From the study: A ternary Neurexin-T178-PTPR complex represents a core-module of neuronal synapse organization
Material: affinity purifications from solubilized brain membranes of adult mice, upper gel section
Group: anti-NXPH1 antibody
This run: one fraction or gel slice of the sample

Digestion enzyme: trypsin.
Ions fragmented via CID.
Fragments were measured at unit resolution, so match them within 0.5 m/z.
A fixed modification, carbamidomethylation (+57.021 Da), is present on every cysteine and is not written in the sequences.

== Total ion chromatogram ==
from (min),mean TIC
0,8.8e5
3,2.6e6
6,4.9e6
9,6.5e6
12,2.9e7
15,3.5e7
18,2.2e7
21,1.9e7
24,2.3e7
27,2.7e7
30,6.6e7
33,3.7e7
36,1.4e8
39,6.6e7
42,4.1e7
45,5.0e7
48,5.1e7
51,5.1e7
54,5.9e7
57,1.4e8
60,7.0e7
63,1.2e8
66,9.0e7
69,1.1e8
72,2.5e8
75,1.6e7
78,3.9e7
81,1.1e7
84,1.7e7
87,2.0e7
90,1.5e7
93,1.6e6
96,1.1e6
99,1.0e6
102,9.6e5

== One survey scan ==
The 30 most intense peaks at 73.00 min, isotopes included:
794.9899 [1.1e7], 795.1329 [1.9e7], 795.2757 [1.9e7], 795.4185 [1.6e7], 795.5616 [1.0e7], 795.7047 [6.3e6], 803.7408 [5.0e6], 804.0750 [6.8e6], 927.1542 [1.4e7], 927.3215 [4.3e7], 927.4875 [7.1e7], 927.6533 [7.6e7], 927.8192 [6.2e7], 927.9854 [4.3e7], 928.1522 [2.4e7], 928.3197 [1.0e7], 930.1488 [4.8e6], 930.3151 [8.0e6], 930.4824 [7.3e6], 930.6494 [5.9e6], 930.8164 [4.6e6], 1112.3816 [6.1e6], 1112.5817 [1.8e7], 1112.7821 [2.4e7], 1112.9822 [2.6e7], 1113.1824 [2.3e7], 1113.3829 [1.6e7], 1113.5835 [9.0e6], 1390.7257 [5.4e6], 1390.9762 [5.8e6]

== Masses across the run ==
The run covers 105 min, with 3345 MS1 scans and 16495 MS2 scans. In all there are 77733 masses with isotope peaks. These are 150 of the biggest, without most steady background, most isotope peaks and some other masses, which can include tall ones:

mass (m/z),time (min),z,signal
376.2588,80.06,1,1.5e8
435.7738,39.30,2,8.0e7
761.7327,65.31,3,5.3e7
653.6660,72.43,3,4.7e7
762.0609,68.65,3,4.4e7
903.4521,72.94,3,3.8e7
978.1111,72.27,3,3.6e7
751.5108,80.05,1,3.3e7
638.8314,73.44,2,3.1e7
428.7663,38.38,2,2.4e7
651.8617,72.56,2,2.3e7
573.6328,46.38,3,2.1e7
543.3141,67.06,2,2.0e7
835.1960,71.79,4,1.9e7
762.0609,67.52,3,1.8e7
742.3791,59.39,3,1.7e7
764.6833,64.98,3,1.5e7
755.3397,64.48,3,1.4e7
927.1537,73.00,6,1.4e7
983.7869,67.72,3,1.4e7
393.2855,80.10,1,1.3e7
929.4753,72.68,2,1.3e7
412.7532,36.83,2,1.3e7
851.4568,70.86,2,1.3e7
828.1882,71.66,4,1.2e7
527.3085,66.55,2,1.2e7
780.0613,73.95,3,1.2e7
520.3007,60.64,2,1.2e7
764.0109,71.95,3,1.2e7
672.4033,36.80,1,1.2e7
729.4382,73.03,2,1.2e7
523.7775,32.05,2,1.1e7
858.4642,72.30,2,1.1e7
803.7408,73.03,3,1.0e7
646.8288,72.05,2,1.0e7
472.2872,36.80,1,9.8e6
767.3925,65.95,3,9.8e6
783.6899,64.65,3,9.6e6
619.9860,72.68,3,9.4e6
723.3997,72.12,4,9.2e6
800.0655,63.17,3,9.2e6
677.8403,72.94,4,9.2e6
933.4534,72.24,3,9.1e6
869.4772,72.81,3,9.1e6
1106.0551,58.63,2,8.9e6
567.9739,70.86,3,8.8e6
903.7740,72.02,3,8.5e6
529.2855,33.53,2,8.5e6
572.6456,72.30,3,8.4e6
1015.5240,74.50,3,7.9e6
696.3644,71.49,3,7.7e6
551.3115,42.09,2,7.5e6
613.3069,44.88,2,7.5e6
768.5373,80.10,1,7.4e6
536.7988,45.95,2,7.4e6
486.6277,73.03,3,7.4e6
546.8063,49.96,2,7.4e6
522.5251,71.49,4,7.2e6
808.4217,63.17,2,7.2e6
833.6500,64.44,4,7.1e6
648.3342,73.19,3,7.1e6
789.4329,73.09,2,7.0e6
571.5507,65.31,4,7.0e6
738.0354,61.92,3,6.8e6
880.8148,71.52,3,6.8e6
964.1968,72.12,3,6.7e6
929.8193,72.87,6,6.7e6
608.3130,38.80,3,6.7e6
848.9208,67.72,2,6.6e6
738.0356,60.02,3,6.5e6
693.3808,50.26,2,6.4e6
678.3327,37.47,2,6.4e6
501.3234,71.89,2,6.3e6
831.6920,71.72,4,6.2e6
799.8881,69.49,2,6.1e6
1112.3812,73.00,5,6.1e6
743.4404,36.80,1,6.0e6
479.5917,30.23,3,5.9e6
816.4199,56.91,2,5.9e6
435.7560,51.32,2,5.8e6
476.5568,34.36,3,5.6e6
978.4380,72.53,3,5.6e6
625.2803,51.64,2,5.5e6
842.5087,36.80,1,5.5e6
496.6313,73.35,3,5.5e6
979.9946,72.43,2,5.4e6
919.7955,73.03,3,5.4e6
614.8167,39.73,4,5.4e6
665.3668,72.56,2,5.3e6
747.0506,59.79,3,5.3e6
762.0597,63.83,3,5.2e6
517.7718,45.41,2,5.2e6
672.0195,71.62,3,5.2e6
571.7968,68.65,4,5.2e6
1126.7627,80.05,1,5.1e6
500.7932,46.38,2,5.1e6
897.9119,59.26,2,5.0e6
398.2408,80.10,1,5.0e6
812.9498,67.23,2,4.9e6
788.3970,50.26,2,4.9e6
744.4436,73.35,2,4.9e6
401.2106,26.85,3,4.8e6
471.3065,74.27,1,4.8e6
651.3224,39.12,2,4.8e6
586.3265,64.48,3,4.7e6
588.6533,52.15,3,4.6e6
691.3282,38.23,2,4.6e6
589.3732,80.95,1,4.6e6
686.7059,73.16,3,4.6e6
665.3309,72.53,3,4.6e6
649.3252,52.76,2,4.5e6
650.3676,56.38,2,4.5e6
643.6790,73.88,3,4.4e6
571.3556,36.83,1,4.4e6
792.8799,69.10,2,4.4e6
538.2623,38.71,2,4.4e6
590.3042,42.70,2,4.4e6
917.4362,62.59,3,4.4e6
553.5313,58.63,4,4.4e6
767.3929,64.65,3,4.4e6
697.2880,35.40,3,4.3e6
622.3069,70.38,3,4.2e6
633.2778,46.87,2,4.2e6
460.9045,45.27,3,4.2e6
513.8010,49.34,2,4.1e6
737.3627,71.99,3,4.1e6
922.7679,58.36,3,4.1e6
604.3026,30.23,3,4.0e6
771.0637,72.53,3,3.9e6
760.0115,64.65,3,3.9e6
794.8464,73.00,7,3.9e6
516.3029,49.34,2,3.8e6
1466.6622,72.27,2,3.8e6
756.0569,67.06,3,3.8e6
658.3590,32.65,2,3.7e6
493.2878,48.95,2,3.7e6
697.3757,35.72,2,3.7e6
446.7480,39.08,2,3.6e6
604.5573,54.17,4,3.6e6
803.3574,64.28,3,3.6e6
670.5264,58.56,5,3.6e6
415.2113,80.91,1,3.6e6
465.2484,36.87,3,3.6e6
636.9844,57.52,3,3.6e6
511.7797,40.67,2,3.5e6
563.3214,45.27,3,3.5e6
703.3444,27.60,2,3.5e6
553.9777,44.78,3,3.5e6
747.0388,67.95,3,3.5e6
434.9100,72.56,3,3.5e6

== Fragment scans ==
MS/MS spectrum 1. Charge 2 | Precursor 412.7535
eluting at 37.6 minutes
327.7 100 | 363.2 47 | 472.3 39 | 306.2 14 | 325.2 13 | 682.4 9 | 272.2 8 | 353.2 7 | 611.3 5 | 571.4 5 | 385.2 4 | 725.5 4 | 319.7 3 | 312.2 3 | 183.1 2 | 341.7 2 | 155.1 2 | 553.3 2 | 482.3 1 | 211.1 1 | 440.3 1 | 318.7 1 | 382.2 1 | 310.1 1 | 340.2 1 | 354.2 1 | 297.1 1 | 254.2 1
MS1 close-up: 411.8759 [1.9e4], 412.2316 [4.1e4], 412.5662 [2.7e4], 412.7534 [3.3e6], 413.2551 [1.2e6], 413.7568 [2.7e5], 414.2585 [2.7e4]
Candidates:
1) TAVAPLPR (possible)
2) TVAPALPR (unlikely)
More than one peptide fits the precursor and some of the fragments.
Peak labels, assuming the first: 325.2 b(4)-H2O, 385.2 y(3), 440.3 b(5)

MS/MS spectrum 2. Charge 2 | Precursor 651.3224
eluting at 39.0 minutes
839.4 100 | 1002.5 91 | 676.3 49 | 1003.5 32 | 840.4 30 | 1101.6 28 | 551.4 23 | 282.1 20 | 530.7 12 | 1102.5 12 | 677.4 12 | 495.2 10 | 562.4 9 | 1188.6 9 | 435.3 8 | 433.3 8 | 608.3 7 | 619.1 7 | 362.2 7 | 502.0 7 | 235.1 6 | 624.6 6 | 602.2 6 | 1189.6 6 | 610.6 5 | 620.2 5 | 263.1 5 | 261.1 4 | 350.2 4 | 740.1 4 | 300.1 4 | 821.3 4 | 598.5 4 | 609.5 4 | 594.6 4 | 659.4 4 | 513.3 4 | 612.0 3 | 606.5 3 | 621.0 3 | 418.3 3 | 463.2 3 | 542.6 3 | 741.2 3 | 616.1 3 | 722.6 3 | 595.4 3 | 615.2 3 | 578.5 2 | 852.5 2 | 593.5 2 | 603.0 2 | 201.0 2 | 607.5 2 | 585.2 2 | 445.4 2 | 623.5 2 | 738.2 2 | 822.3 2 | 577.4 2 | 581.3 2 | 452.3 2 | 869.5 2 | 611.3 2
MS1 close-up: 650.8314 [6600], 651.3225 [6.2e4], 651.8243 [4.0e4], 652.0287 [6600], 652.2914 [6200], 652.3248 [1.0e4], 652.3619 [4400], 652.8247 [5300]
Candidates:
1) ISVYYNEATGGK (confident)
Peak labels: 261.1 y(3), 362.2 y(4), 433.3 y(5), 435.3 a(4), 445.4 b(4)-H2O, 463.2 b(4), 551.4 y(10)²⁺, 562.4 y(6), 608.3 b(5)-H2O, 609.5 b(5)-H2O iso1, 659.4 y(7)-NH3, 676.3 y(7), 677.4 y(7) iso1, 839.4 y(8), 840.4 y(8) iso1, 869.5 b(7), 1002.5 y(9), 1003.5 y(9) iso1, 1101.6 y(10), 1102.5 y(10) iso1, 1188.6 y(11), 1189.6 y(11) iso1

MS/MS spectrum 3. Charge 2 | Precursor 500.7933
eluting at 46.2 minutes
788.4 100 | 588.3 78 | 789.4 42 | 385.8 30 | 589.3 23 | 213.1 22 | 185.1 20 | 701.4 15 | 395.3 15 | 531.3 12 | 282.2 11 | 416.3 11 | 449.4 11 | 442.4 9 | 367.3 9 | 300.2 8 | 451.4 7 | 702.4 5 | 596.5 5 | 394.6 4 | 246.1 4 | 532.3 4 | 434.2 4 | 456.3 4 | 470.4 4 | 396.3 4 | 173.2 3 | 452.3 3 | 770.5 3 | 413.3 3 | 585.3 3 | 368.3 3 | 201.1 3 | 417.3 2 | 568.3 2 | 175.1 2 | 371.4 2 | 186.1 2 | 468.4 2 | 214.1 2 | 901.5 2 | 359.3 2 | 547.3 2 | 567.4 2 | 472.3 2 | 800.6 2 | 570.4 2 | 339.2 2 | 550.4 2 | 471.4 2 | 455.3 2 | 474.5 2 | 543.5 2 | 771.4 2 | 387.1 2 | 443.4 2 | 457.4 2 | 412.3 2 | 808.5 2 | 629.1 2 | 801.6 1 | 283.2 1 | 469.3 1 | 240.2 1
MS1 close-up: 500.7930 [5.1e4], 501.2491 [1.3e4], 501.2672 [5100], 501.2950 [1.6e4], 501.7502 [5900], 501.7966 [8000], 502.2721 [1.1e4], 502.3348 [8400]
Candidates:
1) VLSIGDGIAR (confident)
Peak labels: 175.1 y(1), 185.1 a(2), 213.1 b(2), 246.1 y(2), 282.2 b(3)-H2O, 300.2 b(3), 385.8 y(8)-H2O²⁺, 394.6 y(8)²⁺, 395.3 b(4)-H2O, 396.3 b(4)-H2O iso1, 413.3 b(4), 416.3 y(4), 417.3 y(4) iso1, 442.4 y(9)-H2O²⁺ or a(5), 451.4 y(9)²⁺, 470.4 b(5), 531.3 y(5), 532.3 y(5) iso1, 568.3 b(6)-NH3, 585.3 b(6), 588.3 y(6), 589.3 y(6) iso1, 701.4 y(7), 702.4 y(7) iso1, 770.5 y(8)-H2O, 788.4 y(8), 789.4 y(8) iso1, 901.5 y(9)

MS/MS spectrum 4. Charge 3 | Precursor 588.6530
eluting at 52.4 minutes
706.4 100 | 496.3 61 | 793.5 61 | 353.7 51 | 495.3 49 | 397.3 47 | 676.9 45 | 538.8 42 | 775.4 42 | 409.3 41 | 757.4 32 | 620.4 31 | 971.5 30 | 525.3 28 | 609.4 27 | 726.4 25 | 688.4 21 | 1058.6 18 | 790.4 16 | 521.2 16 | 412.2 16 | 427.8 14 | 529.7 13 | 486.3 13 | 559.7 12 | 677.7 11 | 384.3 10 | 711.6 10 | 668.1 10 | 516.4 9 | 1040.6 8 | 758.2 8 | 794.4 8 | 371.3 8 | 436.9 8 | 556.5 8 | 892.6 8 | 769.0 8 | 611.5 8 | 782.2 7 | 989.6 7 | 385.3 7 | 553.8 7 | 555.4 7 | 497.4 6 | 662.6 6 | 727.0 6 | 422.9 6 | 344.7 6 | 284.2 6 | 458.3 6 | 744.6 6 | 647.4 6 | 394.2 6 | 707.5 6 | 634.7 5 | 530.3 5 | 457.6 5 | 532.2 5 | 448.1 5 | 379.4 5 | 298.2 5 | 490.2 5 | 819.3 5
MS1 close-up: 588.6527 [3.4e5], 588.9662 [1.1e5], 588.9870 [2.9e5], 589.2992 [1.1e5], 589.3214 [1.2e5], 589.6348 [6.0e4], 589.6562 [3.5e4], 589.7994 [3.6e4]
Candidates:
1) SPQVLYSPVSPLSPHR (confident)
Peak labels: 384.3 a(4), 394.2 b(4)-H2O, 397.3 y(7)²⁺, 409.3 y(3), 412.2 b(4), 427.8 b(8)-H2O²⁺, 436.9 b(8)²⁺, 486.3 b(9)²⁺ or y(9)-H2O²⁺, 495.3 y(9)²⁺, 496.3 y(4), 525.3 b(5), 538.8 y(10)²⁺, 559.7 y(15)³⁺, 609.4 y(5), 620.4 y(11)²⁺, 668.1 y(12)-H2O²⁺, 676.9 y(12)²⁺, 688.4 b(6), 706.4 y(6), 707.5 y(6) iso1, 726.4 y(13)²⁺, 757.4 b(7)-H2O, 758.2 b(7)-H2O iso1, 775.4 b(7), 790.4 y(14)²⁺, 793.5 y(7), 794.4 y(7) iso1, 892.6 y(8), 971.5 b(9), 989.6 y(9), 1040.6 b(10)-H2O, 1058.6 b(10)

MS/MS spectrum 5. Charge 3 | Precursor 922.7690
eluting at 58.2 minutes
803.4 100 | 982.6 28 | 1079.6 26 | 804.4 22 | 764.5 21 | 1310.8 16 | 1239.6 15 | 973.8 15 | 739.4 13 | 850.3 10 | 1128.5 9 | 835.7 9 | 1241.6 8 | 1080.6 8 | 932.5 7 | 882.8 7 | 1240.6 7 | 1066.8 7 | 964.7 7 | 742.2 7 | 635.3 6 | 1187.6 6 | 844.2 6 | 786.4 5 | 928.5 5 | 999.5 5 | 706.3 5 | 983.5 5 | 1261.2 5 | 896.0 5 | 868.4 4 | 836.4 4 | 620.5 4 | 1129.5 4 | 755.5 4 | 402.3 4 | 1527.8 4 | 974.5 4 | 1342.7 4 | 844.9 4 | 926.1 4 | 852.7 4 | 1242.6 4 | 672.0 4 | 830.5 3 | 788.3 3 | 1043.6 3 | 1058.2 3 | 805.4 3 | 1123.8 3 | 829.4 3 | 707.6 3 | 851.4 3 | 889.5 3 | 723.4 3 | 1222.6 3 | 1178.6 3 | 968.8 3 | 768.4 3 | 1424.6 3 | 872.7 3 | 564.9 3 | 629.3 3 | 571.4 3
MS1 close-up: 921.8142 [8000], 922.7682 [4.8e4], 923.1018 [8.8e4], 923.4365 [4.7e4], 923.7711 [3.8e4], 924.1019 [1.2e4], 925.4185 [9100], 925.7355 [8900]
Candidates:
1) AYHEQLSVAEITNACFEPANQM[+15.9949]VK (confident)
Peak labels: 402.3 y(7)²⁺, 564.9 b(10)²⁺, 629.3 b(5), 635.3 y(5), 672.0 b(12)²⁺, 706.3 y(6), 764.5 b(14)²⁺, 786.4 y(7)-NH3, 803.4 y(7), 804.4 y(7) iso1, 829.4 b(7), 835.7 b(15)-H2O²⁺, 928.5 b(8), 932.5 y(8), 973.8 b(17)-H2O²⁺, 982.6 b(17)²⁺, 999.5 b(9), 1066.8 b(19)²⁺, 1079.6 y(9), 1080.6 y(9) iso1, 1128.5 b(10), 1129.5 b(10) iso1, 1187.6 b(21)²⁺, 1222.6 y(10)-NH3, 1239.6 y(10), 1240.6 y(10) iso1, 1241.6 b(11), 1242.6 b(11) iso1, 1261.2 b(22)²⁺, 1310.8 b(23)²⁺, 1342.7 b(12), 1424.6 y(12), 1527.8 b(14)

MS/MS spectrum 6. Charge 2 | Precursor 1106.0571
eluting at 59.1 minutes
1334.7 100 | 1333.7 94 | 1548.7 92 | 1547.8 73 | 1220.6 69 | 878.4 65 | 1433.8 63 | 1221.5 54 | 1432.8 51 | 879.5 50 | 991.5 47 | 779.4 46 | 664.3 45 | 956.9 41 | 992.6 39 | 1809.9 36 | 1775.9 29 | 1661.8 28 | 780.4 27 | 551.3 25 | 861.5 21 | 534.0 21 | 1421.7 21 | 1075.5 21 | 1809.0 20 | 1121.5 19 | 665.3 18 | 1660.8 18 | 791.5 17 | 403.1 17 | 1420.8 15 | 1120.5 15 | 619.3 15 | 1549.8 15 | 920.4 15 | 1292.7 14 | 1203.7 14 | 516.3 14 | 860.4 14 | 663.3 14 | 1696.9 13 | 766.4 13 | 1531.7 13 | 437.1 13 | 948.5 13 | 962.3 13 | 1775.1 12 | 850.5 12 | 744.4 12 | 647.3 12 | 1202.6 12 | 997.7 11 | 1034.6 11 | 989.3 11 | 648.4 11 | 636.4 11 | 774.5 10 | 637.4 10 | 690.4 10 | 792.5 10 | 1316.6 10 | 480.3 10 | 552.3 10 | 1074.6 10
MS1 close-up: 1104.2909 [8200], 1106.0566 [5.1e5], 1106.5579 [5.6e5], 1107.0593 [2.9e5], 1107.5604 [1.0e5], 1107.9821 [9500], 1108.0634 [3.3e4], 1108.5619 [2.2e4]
Candidates:
1) LGEHNIDVLEGNEQFINAAK (confident)
Peak labels: 403.1 y(4), 437.1 b(4), 516.3 y(5), 551.3 b(5), 552.3 b(5) iso1, 636.4 a(6), 647.3 b(6)-NH3, 663.3 y(6), 664.3 b(6), 665.3 b(6) iso1, 774.5 y(14)²⁺, 779.4 b(7), 780.4 b(7) iso1, 791.5 y(7), 792.5 y(7) iso1, 850.5 a(8), 860.4 b(8)-H2O, 861.5 b(8)-NH3, 878.4 b(8), 920.4 y(8), 956.9 y(17)²⁺, 991.5 b(9), 997.7 b(18)²⁺, 1034.6 y(9), 1074.6 y(10)-NH3, 1120.5 b(10), 1202.6 y(11)-H2O, 1203.7 y(11)-NH3, 1220.6 y(11), 1221.5 y(11) iso1, 1316.6 y(12)-NH3, 1333.7 y(12), 1420.8 b(13), 1432.8 y(13), 1531.7 b(14)-NH3, 1547.8 y(14), 1548.7 b(14), 1549.8 b(14) iso1, 1660.8 y(15), 1809.0 b(16)

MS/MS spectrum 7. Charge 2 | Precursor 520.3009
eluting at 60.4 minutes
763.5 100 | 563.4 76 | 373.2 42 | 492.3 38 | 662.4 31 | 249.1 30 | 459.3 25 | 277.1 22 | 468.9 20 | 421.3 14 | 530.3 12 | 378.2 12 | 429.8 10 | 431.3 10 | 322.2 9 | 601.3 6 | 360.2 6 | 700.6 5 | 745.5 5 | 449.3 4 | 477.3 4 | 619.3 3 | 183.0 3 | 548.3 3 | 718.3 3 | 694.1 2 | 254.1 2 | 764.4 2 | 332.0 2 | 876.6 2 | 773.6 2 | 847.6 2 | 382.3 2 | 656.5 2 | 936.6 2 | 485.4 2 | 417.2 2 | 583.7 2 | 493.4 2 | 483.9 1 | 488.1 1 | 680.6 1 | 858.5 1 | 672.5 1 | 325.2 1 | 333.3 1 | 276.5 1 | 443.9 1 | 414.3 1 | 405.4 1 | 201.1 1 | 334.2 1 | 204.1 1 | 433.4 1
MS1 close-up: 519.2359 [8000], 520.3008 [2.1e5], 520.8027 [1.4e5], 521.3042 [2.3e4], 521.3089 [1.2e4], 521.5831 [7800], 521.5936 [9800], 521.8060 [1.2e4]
Candidates:
1) YLTVAAVFR (confident)
Peak labels: 249.1 a(2), 277.1 b(2), 322.2 y(2), 332.0 y(6)²⁺, 360.2 b(3)-H2O, 373.2 y(7)-H2O²⁺, 378.2 b(3), 421.3 y(3), 429.8 y(8)-H2O²⁺, 449.3 a(4), 459.3 b(4)-H2O, 477.3 b(4), 492.3 y(4), 493.4 y(4) iso1, 530.3 b(5)-H2O, 548.3 b(5), 563.4 y(5), 601.3 b(6)-H2O, 619.3 b(6), 662.4 y(6), 700.6 b(7)-H2O, 718.3 b(7), 745.5 y(7)-H2O, 763.5 y(7), 764.4 y(7) iso1, 876.6 y(8)

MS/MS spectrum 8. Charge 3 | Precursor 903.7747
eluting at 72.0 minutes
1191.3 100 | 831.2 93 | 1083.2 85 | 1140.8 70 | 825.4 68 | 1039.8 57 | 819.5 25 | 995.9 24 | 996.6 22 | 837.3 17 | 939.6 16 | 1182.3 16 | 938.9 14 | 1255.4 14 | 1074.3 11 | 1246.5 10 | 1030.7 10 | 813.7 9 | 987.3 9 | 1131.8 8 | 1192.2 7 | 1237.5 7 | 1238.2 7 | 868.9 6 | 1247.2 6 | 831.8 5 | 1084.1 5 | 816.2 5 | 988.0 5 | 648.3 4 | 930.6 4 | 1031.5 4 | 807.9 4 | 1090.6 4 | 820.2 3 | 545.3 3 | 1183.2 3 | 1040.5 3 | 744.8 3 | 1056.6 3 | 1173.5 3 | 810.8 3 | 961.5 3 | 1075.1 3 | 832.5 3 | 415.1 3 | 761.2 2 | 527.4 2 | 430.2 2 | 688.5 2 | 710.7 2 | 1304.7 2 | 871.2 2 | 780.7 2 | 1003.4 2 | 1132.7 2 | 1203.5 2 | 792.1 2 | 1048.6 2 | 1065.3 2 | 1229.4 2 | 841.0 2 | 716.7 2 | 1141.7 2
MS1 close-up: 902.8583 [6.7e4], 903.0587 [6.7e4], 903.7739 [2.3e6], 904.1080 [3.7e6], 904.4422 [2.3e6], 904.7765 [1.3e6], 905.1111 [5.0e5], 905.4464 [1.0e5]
Candidates:
1) SLQTDSSNTDTALATLEEALSEKER (confident)
Peak labels: 430.2 b(4), 545.3 b(5), 648.3 y(5), 688.5 y(12)²⁺, 831.2 y(15)²⁺, 832.5 y(7), 837.3 y(23)³⁺, 938.9 y(17)²⁺, 961.5 y(8), 987.3 y(18)-H2O²⁺ or y(18)-NH3²⁺, 995.9 y(18)²⁺, 1030.7 y(19)-H2O²⁺, 1039.8 y(19)²⁺, 1074.3 y(20)-H2O²⁺, 1083.2 y(20)²⁺, 1090.6 y(9), 1140.8 y(21)²⁺, 1182.3 y(22)-H2O²⁺, 1191.3 y(22)²⁺, 1246.5 y(23)-H2O²⁺ or y(23)-NH3²⁺, 1255.4 y(23)²⁺, 1304.7 y(11)

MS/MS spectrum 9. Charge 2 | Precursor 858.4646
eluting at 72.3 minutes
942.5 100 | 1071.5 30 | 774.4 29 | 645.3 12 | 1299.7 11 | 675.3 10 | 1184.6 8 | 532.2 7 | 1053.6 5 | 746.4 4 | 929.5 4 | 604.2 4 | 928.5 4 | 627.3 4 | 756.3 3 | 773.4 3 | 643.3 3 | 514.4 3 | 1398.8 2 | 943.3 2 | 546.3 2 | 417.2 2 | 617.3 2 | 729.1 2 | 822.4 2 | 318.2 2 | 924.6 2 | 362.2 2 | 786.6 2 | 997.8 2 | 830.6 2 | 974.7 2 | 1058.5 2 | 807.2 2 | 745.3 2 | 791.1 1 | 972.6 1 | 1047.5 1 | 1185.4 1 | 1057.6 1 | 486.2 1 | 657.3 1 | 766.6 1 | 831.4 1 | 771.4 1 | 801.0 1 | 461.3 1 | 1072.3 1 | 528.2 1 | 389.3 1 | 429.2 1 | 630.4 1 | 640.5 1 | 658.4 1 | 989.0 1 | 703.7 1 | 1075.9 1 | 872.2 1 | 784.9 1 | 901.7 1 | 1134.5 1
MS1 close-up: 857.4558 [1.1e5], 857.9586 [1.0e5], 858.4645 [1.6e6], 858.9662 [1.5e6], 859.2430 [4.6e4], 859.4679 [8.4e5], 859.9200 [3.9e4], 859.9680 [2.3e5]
Candidates:
1) AVFVDLEPTVIDEIR (confident)
Peak labels: 617.3 a(6), 645.3 y(5) or b(6), 746.4 a(7), 756.3 b(7)-H2O, 773.4 y(13)²⁺, 774.4 b(7), 942.5 y(8), 1071.5 y(9), 1072.3 y(9) iso1, 1184.6 y(10) or b(11), 1299.7 y(11) or b(12), 1398.8 y(12)

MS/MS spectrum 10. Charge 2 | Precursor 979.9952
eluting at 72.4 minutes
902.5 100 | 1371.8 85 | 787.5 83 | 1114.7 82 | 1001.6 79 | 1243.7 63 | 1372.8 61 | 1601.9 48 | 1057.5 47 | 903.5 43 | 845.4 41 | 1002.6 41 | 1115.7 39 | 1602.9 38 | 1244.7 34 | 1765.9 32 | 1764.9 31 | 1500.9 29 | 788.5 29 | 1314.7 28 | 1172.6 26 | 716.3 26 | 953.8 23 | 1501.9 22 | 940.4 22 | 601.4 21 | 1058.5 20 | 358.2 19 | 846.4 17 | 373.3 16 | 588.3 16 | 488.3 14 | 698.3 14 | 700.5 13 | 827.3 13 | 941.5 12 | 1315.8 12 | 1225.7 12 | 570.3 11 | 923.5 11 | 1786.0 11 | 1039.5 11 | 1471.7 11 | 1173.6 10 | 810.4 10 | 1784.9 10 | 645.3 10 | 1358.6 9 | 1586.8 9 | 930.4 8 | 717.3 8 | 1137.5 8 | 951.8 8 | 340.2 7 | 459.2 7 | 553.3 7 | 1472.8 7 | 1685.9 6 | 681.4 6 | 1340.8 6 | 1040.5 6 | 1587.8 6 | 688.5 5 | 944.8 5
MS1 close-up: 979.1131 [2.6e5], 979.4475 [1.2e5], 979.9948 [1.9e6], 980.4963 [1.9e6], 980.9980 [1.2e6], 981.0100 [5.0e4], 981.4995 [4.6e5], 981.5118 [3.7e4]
Candidates:
1) GHYTEGAELVDSVLDVVR (confident)
Peak labels: 340.2 b(3)-H2O, 358.2 b(3), 373.3 y(3), 459.2 b(4), 488.3 y(4), 570.3 b(5)-H2O, 588.3 b(5), 601.4 y(5), 645.3 b(6), 688.5 a(7), 698.3 b(7)-H2O, 700.5 y(6), 716.3 b(7), 717.3 b(7) iso1, 787.5 y(7), 788.5 y(7) iso1, 827.3 b(8)-H2O, 845.4 b(8), 846.4 b(8) iso1, 902.5 y(8), 903.5 y(8) iso1, 930.4 a(9), 940.4 b(9)-H2O, 941.5 b(9)-H2O iso1, 951.8 y(17)²⁺, 1001.6 y(9), 1002.6 y(9) iso1, 1039.5 b(10)-H2O, 1057.5 b(10), 1058.5 b(10) iso1, 1114.7 y(10), 1115.7 y(10) iso1, 1172.6 b(11), 1173.6 b(11) iso1, 1225.7 y(11)-H2O, 1243.7 y(11), 1244.7 y(11) iso1, 1314.7 y(12), 1315.8 y(12) iso1, 1340.8 b(13)-H2O, 1358.6 b(13), 1371.8 y(13), 1372.8 y(13) iso1, 1471.7 b(14), 1472.8 b(14) iso1, 1500.9 y(14), 1501.9 y(14) iso1, 1586.8 b(15), 1587.8 b(15) iso1, 1601.9 y(15), 1602.9 y(15) iso1, 1685.9 b(16), 1764.9 y(16), 1765.9 y(16) iso1, 1784.9 b(17), 1786.0 b(17) iso1

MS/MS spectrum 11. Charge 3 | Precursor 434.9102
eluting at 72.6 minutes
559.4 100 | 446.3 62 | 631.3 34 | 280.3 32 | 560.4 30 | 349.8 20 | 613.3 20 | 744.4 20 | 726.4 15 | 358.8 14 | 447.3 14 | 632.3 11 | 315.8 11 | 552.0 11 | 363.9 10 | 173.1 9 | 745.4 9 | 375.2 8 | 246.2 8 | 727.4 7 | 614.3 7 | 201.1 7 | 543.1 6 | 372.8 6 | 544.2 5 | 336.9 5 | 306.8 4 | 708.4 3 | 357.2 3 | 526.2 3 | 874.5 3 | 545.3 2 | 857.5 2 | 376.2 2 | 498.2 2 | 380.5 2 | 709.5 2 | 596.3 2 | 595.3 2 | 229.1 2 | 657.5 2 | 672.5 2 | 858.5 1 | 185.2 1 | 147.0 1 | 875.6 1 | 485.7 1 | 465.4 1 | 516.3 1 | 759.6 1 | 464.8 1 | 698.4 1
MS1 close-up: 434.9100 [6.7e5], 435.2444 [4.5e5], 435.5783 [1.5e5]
Candidates:
1) SLDLDSIIAEVK (confident)
Peak labels: 173.1 a(2), 201.1 b(2), 246.2 y(2), 280.3 y(5)²⁺, 336.9 y(6)²⁺, 357.2 y(3)-H2O, 363.9 b(7)-H2O²⁺, 372.8 b(7)²⁺, 375.2 y(3), 376.2 y(3) iso1, 380.5 y(7)²⁺, 446.3 y(4), 447.3 y(4) iso1, 526.2 b(5)-H2O, 552.0 y(10)²⁺, 559.4 y(5), 560.4 y(5) iso1, 613.3 b(6)-H2O, 614.3 b(6)-H2O iso1, 631.3 b(6), 632.3 b(6) iso1, 672.5 y(6), 726.4 b(7)-H2O, 727.4 b(7)-H2O iso1, 744.4 b(7), 745.4 b(7) iso1, 857.5 b(8), 858.5 b(8) iso1, 874.5 y(8), 875.6 y(8) iso1

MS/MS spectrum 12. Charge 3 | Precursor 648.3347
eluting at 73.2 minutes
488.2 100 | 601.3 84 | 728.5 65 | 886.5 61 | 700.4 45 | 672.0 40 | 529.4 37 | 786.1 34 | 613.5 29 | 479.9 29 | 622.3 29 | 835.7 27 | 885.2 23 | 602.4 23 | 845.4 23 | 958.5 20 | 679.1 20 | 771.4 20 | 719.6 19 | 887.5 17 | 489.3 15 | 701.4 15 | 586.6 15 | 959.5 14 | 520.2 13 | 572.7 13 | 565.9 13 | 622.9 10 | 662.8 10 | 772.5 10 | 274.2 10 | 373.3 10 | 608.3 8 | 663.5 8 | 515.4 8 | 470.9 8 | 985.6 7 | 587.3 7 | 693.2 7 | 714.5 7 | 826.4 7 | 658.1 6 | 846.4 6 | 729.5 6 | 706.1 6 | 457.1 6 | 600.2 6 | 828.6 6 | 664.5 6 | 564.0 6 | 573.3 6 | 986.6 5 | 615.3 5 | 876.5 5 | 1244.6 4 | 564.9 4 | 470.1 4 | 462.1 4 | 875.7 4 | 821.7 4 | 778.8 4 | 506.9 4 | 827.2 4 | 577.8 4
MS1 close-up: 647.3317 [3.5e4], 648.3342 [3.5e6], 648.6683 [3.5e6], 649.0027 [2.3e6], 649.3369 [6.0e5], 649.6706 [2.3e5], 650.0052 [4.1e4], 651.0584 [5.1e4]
Candidates:
1) GHYTEGAELVDAVLDVVR (confident)
Peak labels: 274.2 y(2), 373.3 y(3), 479.9 b(9)²⁺, 488.2 y(4), 489.3 y(4) iso1, 520.2 b(10)-H2O²⁺, 529.4 b(10)²⁺, 577.8 b(11)-H2O²⁺, 586.6 b(11)²⁺, 601.3 y(5), 602.4 y(5) iso1, 613.5 b(12)-H2O²⁺, 622.3 b(12)²⁺, 662.8 b(13)-H2O²⁺, 672.0 b(13)²⁺, 700.4 y(6), 701.4 y(6) iso1, 719.6 b(14)-H2O²⁺, 728.5 b(14)²⁺, 771.4 y(7), 772.5 y(7) iso1, 786.1 b(15)²⁺, 826.4 b(16)-H2O²⁺, 835.7 b(16)²⁺, 845.4 b(8), 846.4 b(8) iso1, 885.2 b(17)²⁺, 886.5 y(8), 887.5 y(8) iso1, 958.5 b(9), 959.5 b(9) iso1, 985.6 y(9), 986.6 y(9) iso1

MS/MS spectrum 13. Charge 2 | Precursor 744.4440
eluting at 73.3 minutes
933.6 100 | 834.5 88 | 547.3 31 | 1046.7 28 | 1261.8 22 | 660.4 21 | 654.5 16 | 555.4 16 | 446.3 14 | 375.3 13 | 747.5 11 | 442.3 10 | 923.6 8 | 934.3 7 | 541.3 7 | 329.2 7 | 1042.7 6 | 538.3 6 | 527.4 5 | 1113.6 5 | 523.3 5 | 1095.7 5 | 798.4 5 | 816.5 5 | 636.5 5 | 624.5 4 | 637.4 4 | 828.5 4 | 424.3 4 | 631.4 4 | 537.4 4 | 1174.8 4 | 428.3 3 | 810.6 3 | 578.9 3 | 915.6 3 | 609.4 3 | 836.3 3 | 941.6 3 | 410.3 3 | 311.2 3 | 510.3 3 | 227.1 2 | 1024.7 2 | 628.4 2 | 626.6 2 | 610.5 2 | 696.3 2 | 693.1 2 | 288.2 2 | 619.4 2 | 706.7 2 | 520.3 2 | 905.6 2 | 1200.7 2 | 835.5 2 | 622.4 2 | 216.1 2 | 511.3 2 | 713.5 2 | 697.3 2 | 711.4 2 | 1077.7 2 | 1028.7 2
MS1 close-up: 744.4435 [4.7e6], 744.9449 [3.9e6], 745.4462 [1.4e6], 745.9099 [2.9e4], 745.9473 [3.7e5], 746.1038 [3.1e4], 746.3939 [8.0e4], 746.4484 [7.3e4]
Candidates:
1) LISQIVSSITASLR (confident)
Peak labels: 227.1 b(2), 288.2 y(2), 375.3 y(3), 424.3 b(4)-H2O, 428.3 y(4)-H2O, 442.3 b(4), 446.3 y(4), 527.4 a(5), 537.4 b(5)-H2O, 538.3 b(5)-NH3, 547.3 y(5), 555.4 b(5), 626.6 a(6), 631.4 y(12)²⁺, 636.5 b(6)-H2O, 654.5 b(6), 660.4 y(6), 747.5 y(7), 810.6 b(8)-H2O, 816.5 y(8)-H2O, 828.5 b(8), 834.5 y(8), 835.5 y(8) iso1, 915.6 y(9)-H2O, 923.6 b(9)-H2O, 933.6 y(9), 941.6 b(9), 1024.7 b(10)-H2O, 1042.7 b(10), 1046.7 y(10), 1095.7 b(11)-H2O, 1113.6 b(11), 1174.8 y(11), 1200.7 b(12), 1261.8 y(12)

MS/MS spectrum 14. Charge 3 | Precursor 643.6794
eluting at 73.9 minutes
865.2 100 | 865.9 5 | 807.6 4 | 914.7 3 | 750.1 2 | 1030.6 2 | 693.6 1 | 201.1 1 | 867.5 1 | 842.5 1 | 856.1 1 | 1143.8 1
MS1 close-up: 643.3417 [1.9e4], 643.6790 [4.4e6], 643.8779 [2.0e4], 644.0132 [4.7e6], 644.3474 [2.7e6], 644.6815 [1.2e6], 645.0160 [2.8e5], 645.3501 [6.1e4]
Candidates:
1) TVDDLEIIYDELLHIK (confident)
Peak labels: 201.1 b(2), 750.1 y(12)²⁺, 807.6 y(13)²⁺, 865.2 y(14)²⁺, 867.5 y(7), 914.7 y(15)²⁺, 1030.6 y(8), 1143.8 y(9)

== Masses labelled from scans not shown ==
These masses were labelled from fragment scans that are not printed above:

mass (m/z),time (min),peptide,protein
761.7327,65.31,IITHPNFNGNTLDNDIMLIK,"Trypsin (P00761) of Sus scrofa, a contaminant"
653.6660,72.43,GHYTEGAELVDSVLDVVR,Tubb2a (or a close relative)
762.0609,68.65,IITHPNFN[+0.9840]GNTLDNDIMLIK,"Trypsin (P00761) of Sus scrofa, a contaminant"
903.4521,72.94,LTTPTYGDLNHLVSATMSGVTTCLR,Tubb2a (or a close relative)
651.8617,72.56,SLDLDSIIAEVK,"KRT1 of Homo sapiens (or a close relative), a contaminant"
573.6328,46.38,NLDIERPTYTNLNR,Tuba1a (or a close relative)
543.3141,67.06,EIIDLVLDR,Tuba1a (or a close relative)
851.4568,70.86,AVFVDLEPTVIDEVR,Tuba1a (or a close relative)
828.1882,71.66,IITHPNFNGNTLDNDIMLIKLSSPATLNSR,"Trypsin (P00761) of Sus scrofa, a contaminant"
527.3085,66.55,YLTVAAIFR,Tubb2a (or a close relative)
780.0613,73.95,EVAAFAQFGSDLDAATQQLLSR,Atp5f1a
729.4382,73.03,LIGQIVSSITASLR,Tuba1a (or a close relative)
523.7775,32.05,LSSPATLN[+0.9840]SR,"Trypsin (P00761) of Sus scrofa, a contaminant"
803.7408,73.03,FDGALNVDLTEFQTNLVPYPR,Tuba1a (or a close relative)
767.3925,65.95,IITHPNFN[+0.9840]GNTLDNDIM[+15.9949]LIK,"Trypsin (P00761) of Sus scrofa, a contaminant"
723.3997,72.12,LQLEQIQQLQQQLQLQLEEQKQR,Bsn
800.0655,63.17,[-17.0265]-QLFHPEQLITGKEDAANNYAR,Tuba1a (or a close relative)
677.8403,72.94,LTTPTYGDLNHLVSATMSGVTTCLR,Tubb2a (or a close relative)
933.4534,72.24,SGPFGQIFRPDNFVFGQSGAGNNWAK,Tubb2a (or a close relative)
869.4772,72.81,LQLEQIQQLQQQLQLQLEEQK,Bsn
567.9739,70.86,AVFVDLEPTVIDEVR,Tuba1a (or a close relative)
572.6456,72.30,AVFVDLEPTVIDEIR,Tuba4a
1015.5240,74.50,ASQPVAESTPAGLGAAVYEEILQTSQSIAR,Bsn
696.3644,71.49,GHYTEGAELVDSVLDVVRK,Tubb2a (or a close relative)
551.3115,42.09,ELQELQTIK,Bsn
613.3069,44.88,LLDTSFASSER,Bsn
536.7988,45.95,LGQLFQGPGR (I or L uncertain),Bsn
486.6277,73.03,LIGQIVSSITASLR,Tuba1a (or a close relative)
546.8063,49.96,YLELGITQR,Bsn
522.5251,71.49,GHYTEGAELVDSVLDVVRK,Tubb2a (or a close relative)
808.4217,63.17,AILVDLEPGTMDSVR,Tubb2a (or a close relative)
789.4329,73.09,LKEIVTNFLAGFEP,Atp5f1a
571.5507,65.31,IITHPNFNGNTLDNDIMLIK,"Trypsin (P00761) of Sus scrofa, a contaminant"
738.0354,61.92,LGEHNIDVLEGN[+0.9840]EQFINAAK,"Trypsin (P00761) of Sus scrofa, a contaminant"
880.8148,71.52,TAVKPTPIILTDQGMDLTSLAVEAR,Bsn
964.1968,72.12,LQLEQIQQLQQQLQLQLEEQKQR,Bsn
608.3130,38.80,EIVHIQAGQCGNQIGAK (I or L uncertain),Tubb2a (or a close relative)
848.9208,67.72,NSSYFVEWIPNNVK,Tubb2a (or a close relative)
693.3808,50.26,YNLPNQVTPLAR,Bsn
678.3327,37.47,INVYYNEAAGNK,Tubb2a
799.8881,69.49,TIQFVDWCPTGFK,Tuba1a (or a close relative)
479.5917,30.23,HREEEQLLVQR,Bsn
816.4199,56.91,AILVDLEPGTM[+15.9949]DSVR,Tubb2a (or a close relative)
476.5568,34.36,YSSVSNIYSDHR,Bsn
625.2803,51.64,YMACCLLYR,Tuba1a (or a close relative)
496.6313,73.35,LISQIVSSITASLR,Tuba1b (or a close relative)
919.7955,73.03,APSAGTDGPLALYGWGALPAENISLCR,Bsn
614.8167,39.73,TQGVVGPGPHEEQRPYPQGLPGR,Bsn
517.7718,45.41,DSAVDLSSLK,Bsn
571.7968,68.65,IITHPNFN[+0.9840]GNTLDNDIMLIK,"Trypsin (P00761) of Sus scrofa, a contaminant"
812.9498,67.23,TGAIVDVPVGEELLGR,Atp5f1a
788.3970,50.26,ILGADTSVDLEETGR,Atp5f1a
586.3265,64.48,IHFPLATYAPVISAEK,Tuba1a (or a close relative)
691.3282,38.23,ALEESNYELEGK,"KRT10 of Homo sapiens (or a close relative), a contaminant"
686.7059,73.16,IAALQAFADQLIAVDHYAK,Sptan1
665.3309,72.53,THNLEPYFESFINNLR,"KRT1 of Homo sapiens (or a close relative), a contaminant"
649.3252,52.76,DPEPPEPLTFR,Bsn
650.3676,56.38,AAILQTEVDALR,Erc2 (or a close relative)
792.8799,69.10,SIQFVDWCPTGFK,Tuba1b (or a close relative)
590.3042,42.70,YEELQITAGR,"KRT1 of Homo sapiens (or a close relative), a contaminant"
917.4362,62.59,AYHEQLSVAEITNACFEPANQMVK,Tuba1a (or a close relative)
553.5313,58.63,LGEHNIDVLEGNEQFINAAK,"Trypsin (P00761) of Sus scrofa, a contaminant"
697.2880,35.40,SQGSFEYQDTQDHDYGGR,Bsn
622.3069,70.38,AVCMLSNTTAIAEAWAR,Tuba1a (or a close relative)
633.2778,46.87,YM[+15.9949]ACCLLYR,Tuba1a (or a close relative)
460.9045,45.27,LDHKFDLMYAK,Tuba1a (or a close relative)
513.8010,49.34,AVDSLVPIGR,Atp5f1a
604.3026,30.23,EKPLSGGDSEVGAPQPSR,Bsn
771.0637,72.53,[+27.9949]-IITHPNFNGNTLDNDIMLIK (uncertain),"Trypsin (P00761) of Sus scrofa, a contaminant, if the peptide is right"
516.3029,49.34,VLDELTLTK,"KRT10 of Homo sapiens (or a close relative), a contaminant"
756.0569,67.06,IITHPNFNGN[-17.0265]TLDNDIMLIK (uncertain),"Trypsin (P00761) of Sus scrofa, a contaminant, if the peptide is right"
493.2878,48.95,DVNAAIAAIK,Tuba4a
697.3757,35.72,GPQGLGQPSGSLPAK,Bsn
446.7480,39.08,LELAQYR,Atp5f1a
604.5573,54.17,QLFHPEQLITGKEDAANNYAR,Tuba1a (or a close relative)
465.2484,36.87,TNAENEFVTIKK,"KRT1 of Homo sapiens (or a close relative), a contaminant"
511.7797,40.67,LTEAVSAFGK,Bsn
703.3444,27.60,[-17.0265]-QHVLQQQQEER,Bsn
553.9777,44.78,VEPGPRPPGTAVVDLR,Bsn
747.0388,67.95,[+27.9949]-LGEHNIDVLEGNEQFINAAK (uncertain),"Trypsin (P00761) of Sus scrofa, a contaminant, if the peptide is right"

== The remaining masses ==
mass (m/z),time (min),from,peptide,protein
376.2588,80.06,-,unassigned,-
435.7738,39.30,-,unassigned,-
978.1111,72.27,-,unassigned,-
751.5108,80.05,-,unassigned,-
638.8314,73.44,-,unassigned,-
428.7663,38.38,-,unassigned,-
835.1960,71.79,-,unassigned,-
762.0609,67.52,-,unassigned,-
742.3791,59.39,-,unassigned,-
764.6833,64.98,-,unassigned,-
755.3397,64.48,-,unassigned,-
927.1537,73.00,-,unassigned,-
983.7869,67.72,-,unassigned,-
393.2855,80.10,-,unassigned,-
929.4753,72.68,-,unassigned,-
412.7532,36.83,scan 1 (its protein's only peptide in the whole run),TAVAPLPR (uncertain),"Kbtbd11, if the peptide is right (rests on one peptide)"
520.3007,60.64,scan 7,YLTVAAVFR,Tubb4b (or a close relative)
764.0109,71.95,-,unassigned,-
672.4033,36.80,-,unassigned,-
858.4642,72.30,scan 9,AVFVDLEPTVIDEIR,Tuba4a
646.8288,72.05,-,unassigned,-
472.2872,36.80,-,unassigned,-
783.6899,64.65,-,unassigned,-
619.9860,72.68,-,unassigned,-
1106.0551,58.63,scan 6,LGEHNIDVLEGNEQFINAAK,"Trypsin (P00761) of Sus scrofa, a contaminant"
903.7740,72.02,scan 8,SLQTDSSNTDTALATLEEALSEKER,Erc2
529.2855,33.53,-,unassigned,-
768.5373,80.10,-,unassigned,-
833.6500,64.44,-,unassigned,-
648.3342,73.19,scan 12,GHYTEGAELVDAVLDVVR,Tubb4a
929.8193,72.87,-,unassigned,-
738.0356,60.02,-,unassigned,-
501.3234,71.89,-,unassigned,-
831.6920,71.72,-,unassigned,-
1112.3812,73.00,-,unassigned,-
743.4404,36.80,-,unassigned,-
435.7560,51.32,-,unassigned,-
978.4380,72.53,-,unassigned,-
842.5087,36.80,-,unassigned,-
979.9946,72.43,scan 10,GHYTEGAELVDSVLDVVR,Tubb2a (or a close relative)
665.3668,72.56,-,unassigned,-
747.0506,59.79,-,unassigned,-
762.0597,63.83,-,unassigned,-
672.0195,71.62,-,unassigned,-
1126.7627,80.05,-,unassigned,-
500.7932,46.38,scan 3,VLSIGDGIAR,Atp5f1a
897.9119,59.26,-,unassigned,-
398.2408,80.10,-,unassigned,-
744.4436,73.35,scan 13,LISQIVSSITASLR,Tuba1b (or a close relative)
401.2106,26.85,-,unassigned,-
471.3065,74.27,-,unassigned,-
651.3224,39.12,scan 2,ISVYYNEATGGK,Tubb5
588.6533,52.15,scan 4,SPQVLYSPVSPLSPHR,Bsn
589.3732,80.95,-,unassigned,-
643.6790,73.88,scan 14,TVDDLEIIYDELLHIK,Rapgef4
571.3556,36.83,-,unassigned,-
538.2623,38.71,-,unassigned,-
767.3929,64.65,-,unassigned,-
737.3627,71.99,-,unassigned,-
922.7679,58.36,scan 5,AYHEQLSVAEITNACFEPANQM[+15.9949]VK,Tuba1a (or a close relative)
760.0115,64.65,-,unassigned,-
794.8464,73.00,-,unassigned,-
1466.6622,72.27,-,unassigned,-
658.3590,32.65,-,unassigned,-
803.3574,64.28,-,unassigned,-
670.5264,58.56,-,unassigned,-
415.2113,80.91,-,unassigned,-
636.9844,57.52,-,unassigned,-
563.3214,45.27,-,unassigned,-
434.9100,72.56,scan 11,SLDLDSIIAEVK,"KRT1 of Homo sapiens (or a close relative), a contaminant"

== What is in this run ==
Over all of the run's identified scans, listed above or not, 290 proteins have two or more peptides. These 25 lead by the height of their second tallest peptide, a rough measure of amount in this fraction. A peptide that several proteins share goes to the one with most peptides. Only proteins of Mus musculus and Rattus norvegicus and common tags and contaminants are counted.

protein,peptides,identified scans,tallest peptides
"Trypsin (P00761, Sus scrofa), a common contaminant",24,333,1.7e8 1.3e8 1.2e8
"Tubulin beta-2A chain (Tubb2a, Q7TMM9)",42,215,4.7e7 3.8e7 1.4e7
"Tubulin alpha-1A chain (Tuba1a, P68369) (or a close relative)",40,161,2.1e7 2.0e7 1.6e7
"Protein bassoon (Bsn, O88737)",238,624,9.2e6 9.1e6 7.9e6
"ATP synthase F(1) complex subunit alpha, mitochondrial (Atp5f1a, Q03265)",39,77,1.2e7 7.0e6 5.1e6
"Keratin, type II cytoskeletal 1 (KRT1, P04264, Homo sapiens), a common contaminant",50,113,2.3e7 5.2e6 4.6e6
"Keratin, type I cytoskeletal 10 (KRT10, P13645, Homo sapiens), a common contaminant",39,72,4.7e6 4.6e6 3.8e6
"ERC protein 2 (Erc2, Q6PH08)",89,156,8.5e6 4.5e6 2.6e6
"Tubulin alpha-1B chain (Tuba1b, P05213) (or a close relative)",3,9,5.5e6 4.4e6 2.9e5
"Tubulin alpha-4A chain (Tuba4a, P68368)",7,10,1.1e7 3.7e6 3.7e6
"Tubulin beta-4B chain (Tubb4b, P68372)",11,44,1.2e7 3.4e6 3.2e6
"Spectrin alpha chain, non-erythrocytic 1 (Sptan1, P16546)",184,270,4.6e6 3.2e6 1.9e6
"Tubulin beta-3 chain (Tubb3, Q9ERD7)",19,35,3.6e6 2.8e6 2.1e6
"Keratin, type I cytoskeletal 9 (KRT9, P35527, Homo sapiens), a common contaminant",33,67,3.0e6 2.5e6 1.5e6
"Tubulin beta-4A chain (Tubb4a, Q9D6F9)",6,19,7.1e6 2.5e6 1.8e6
"Vesicle-fusing ATPase (Nsf, P46460)",55,87,2.4e6 2.2e6 2.0e6
"Keratin, type II cytoskeletal 2 epidermal (KRT2, P35908, Homo sapiens), a common contaminant",41,64,3.7e6 2.0e6 1.4e6
"Excitatory amino acid transporter 1 (Slc1a3, P56564)",9,13,3.4e6 1.9e6 6.4e5
"Tubulin beta-5 chain (Tubb5, P99024)",5,13,4.8e6 1.9e6 1.5e6
"Spectrin beta chain, non-erythrocytic 1 (Sptbn1, Q62261)",134,197,1.8e6 1.8e6 1.6e6
"Unconventional myosin-Va (Myo5a, Q99104)",89,122,2.0e6 1.6e6 1.1e6
"SRC kinase signaling inhibitor 1 (Srcin1, Q9QWI6)",68,82,1.4e6 1.3e6 1.2e6
"Sodium/potassium-transporting ATPase subunit alpha-3 (Atp1a3, Q6PIC6)",44,66,2.0e6 1.3e6 1.2e6
"Alpha-internexin (Ina, P46660)",31,35,2.2e6 1.3e6 9.3e5
"Calcium/calmodulin-dependent protein kinase type II subunit beta (Camk2b, P28652)",15,24,1.7e6 1.3e6 8.4e5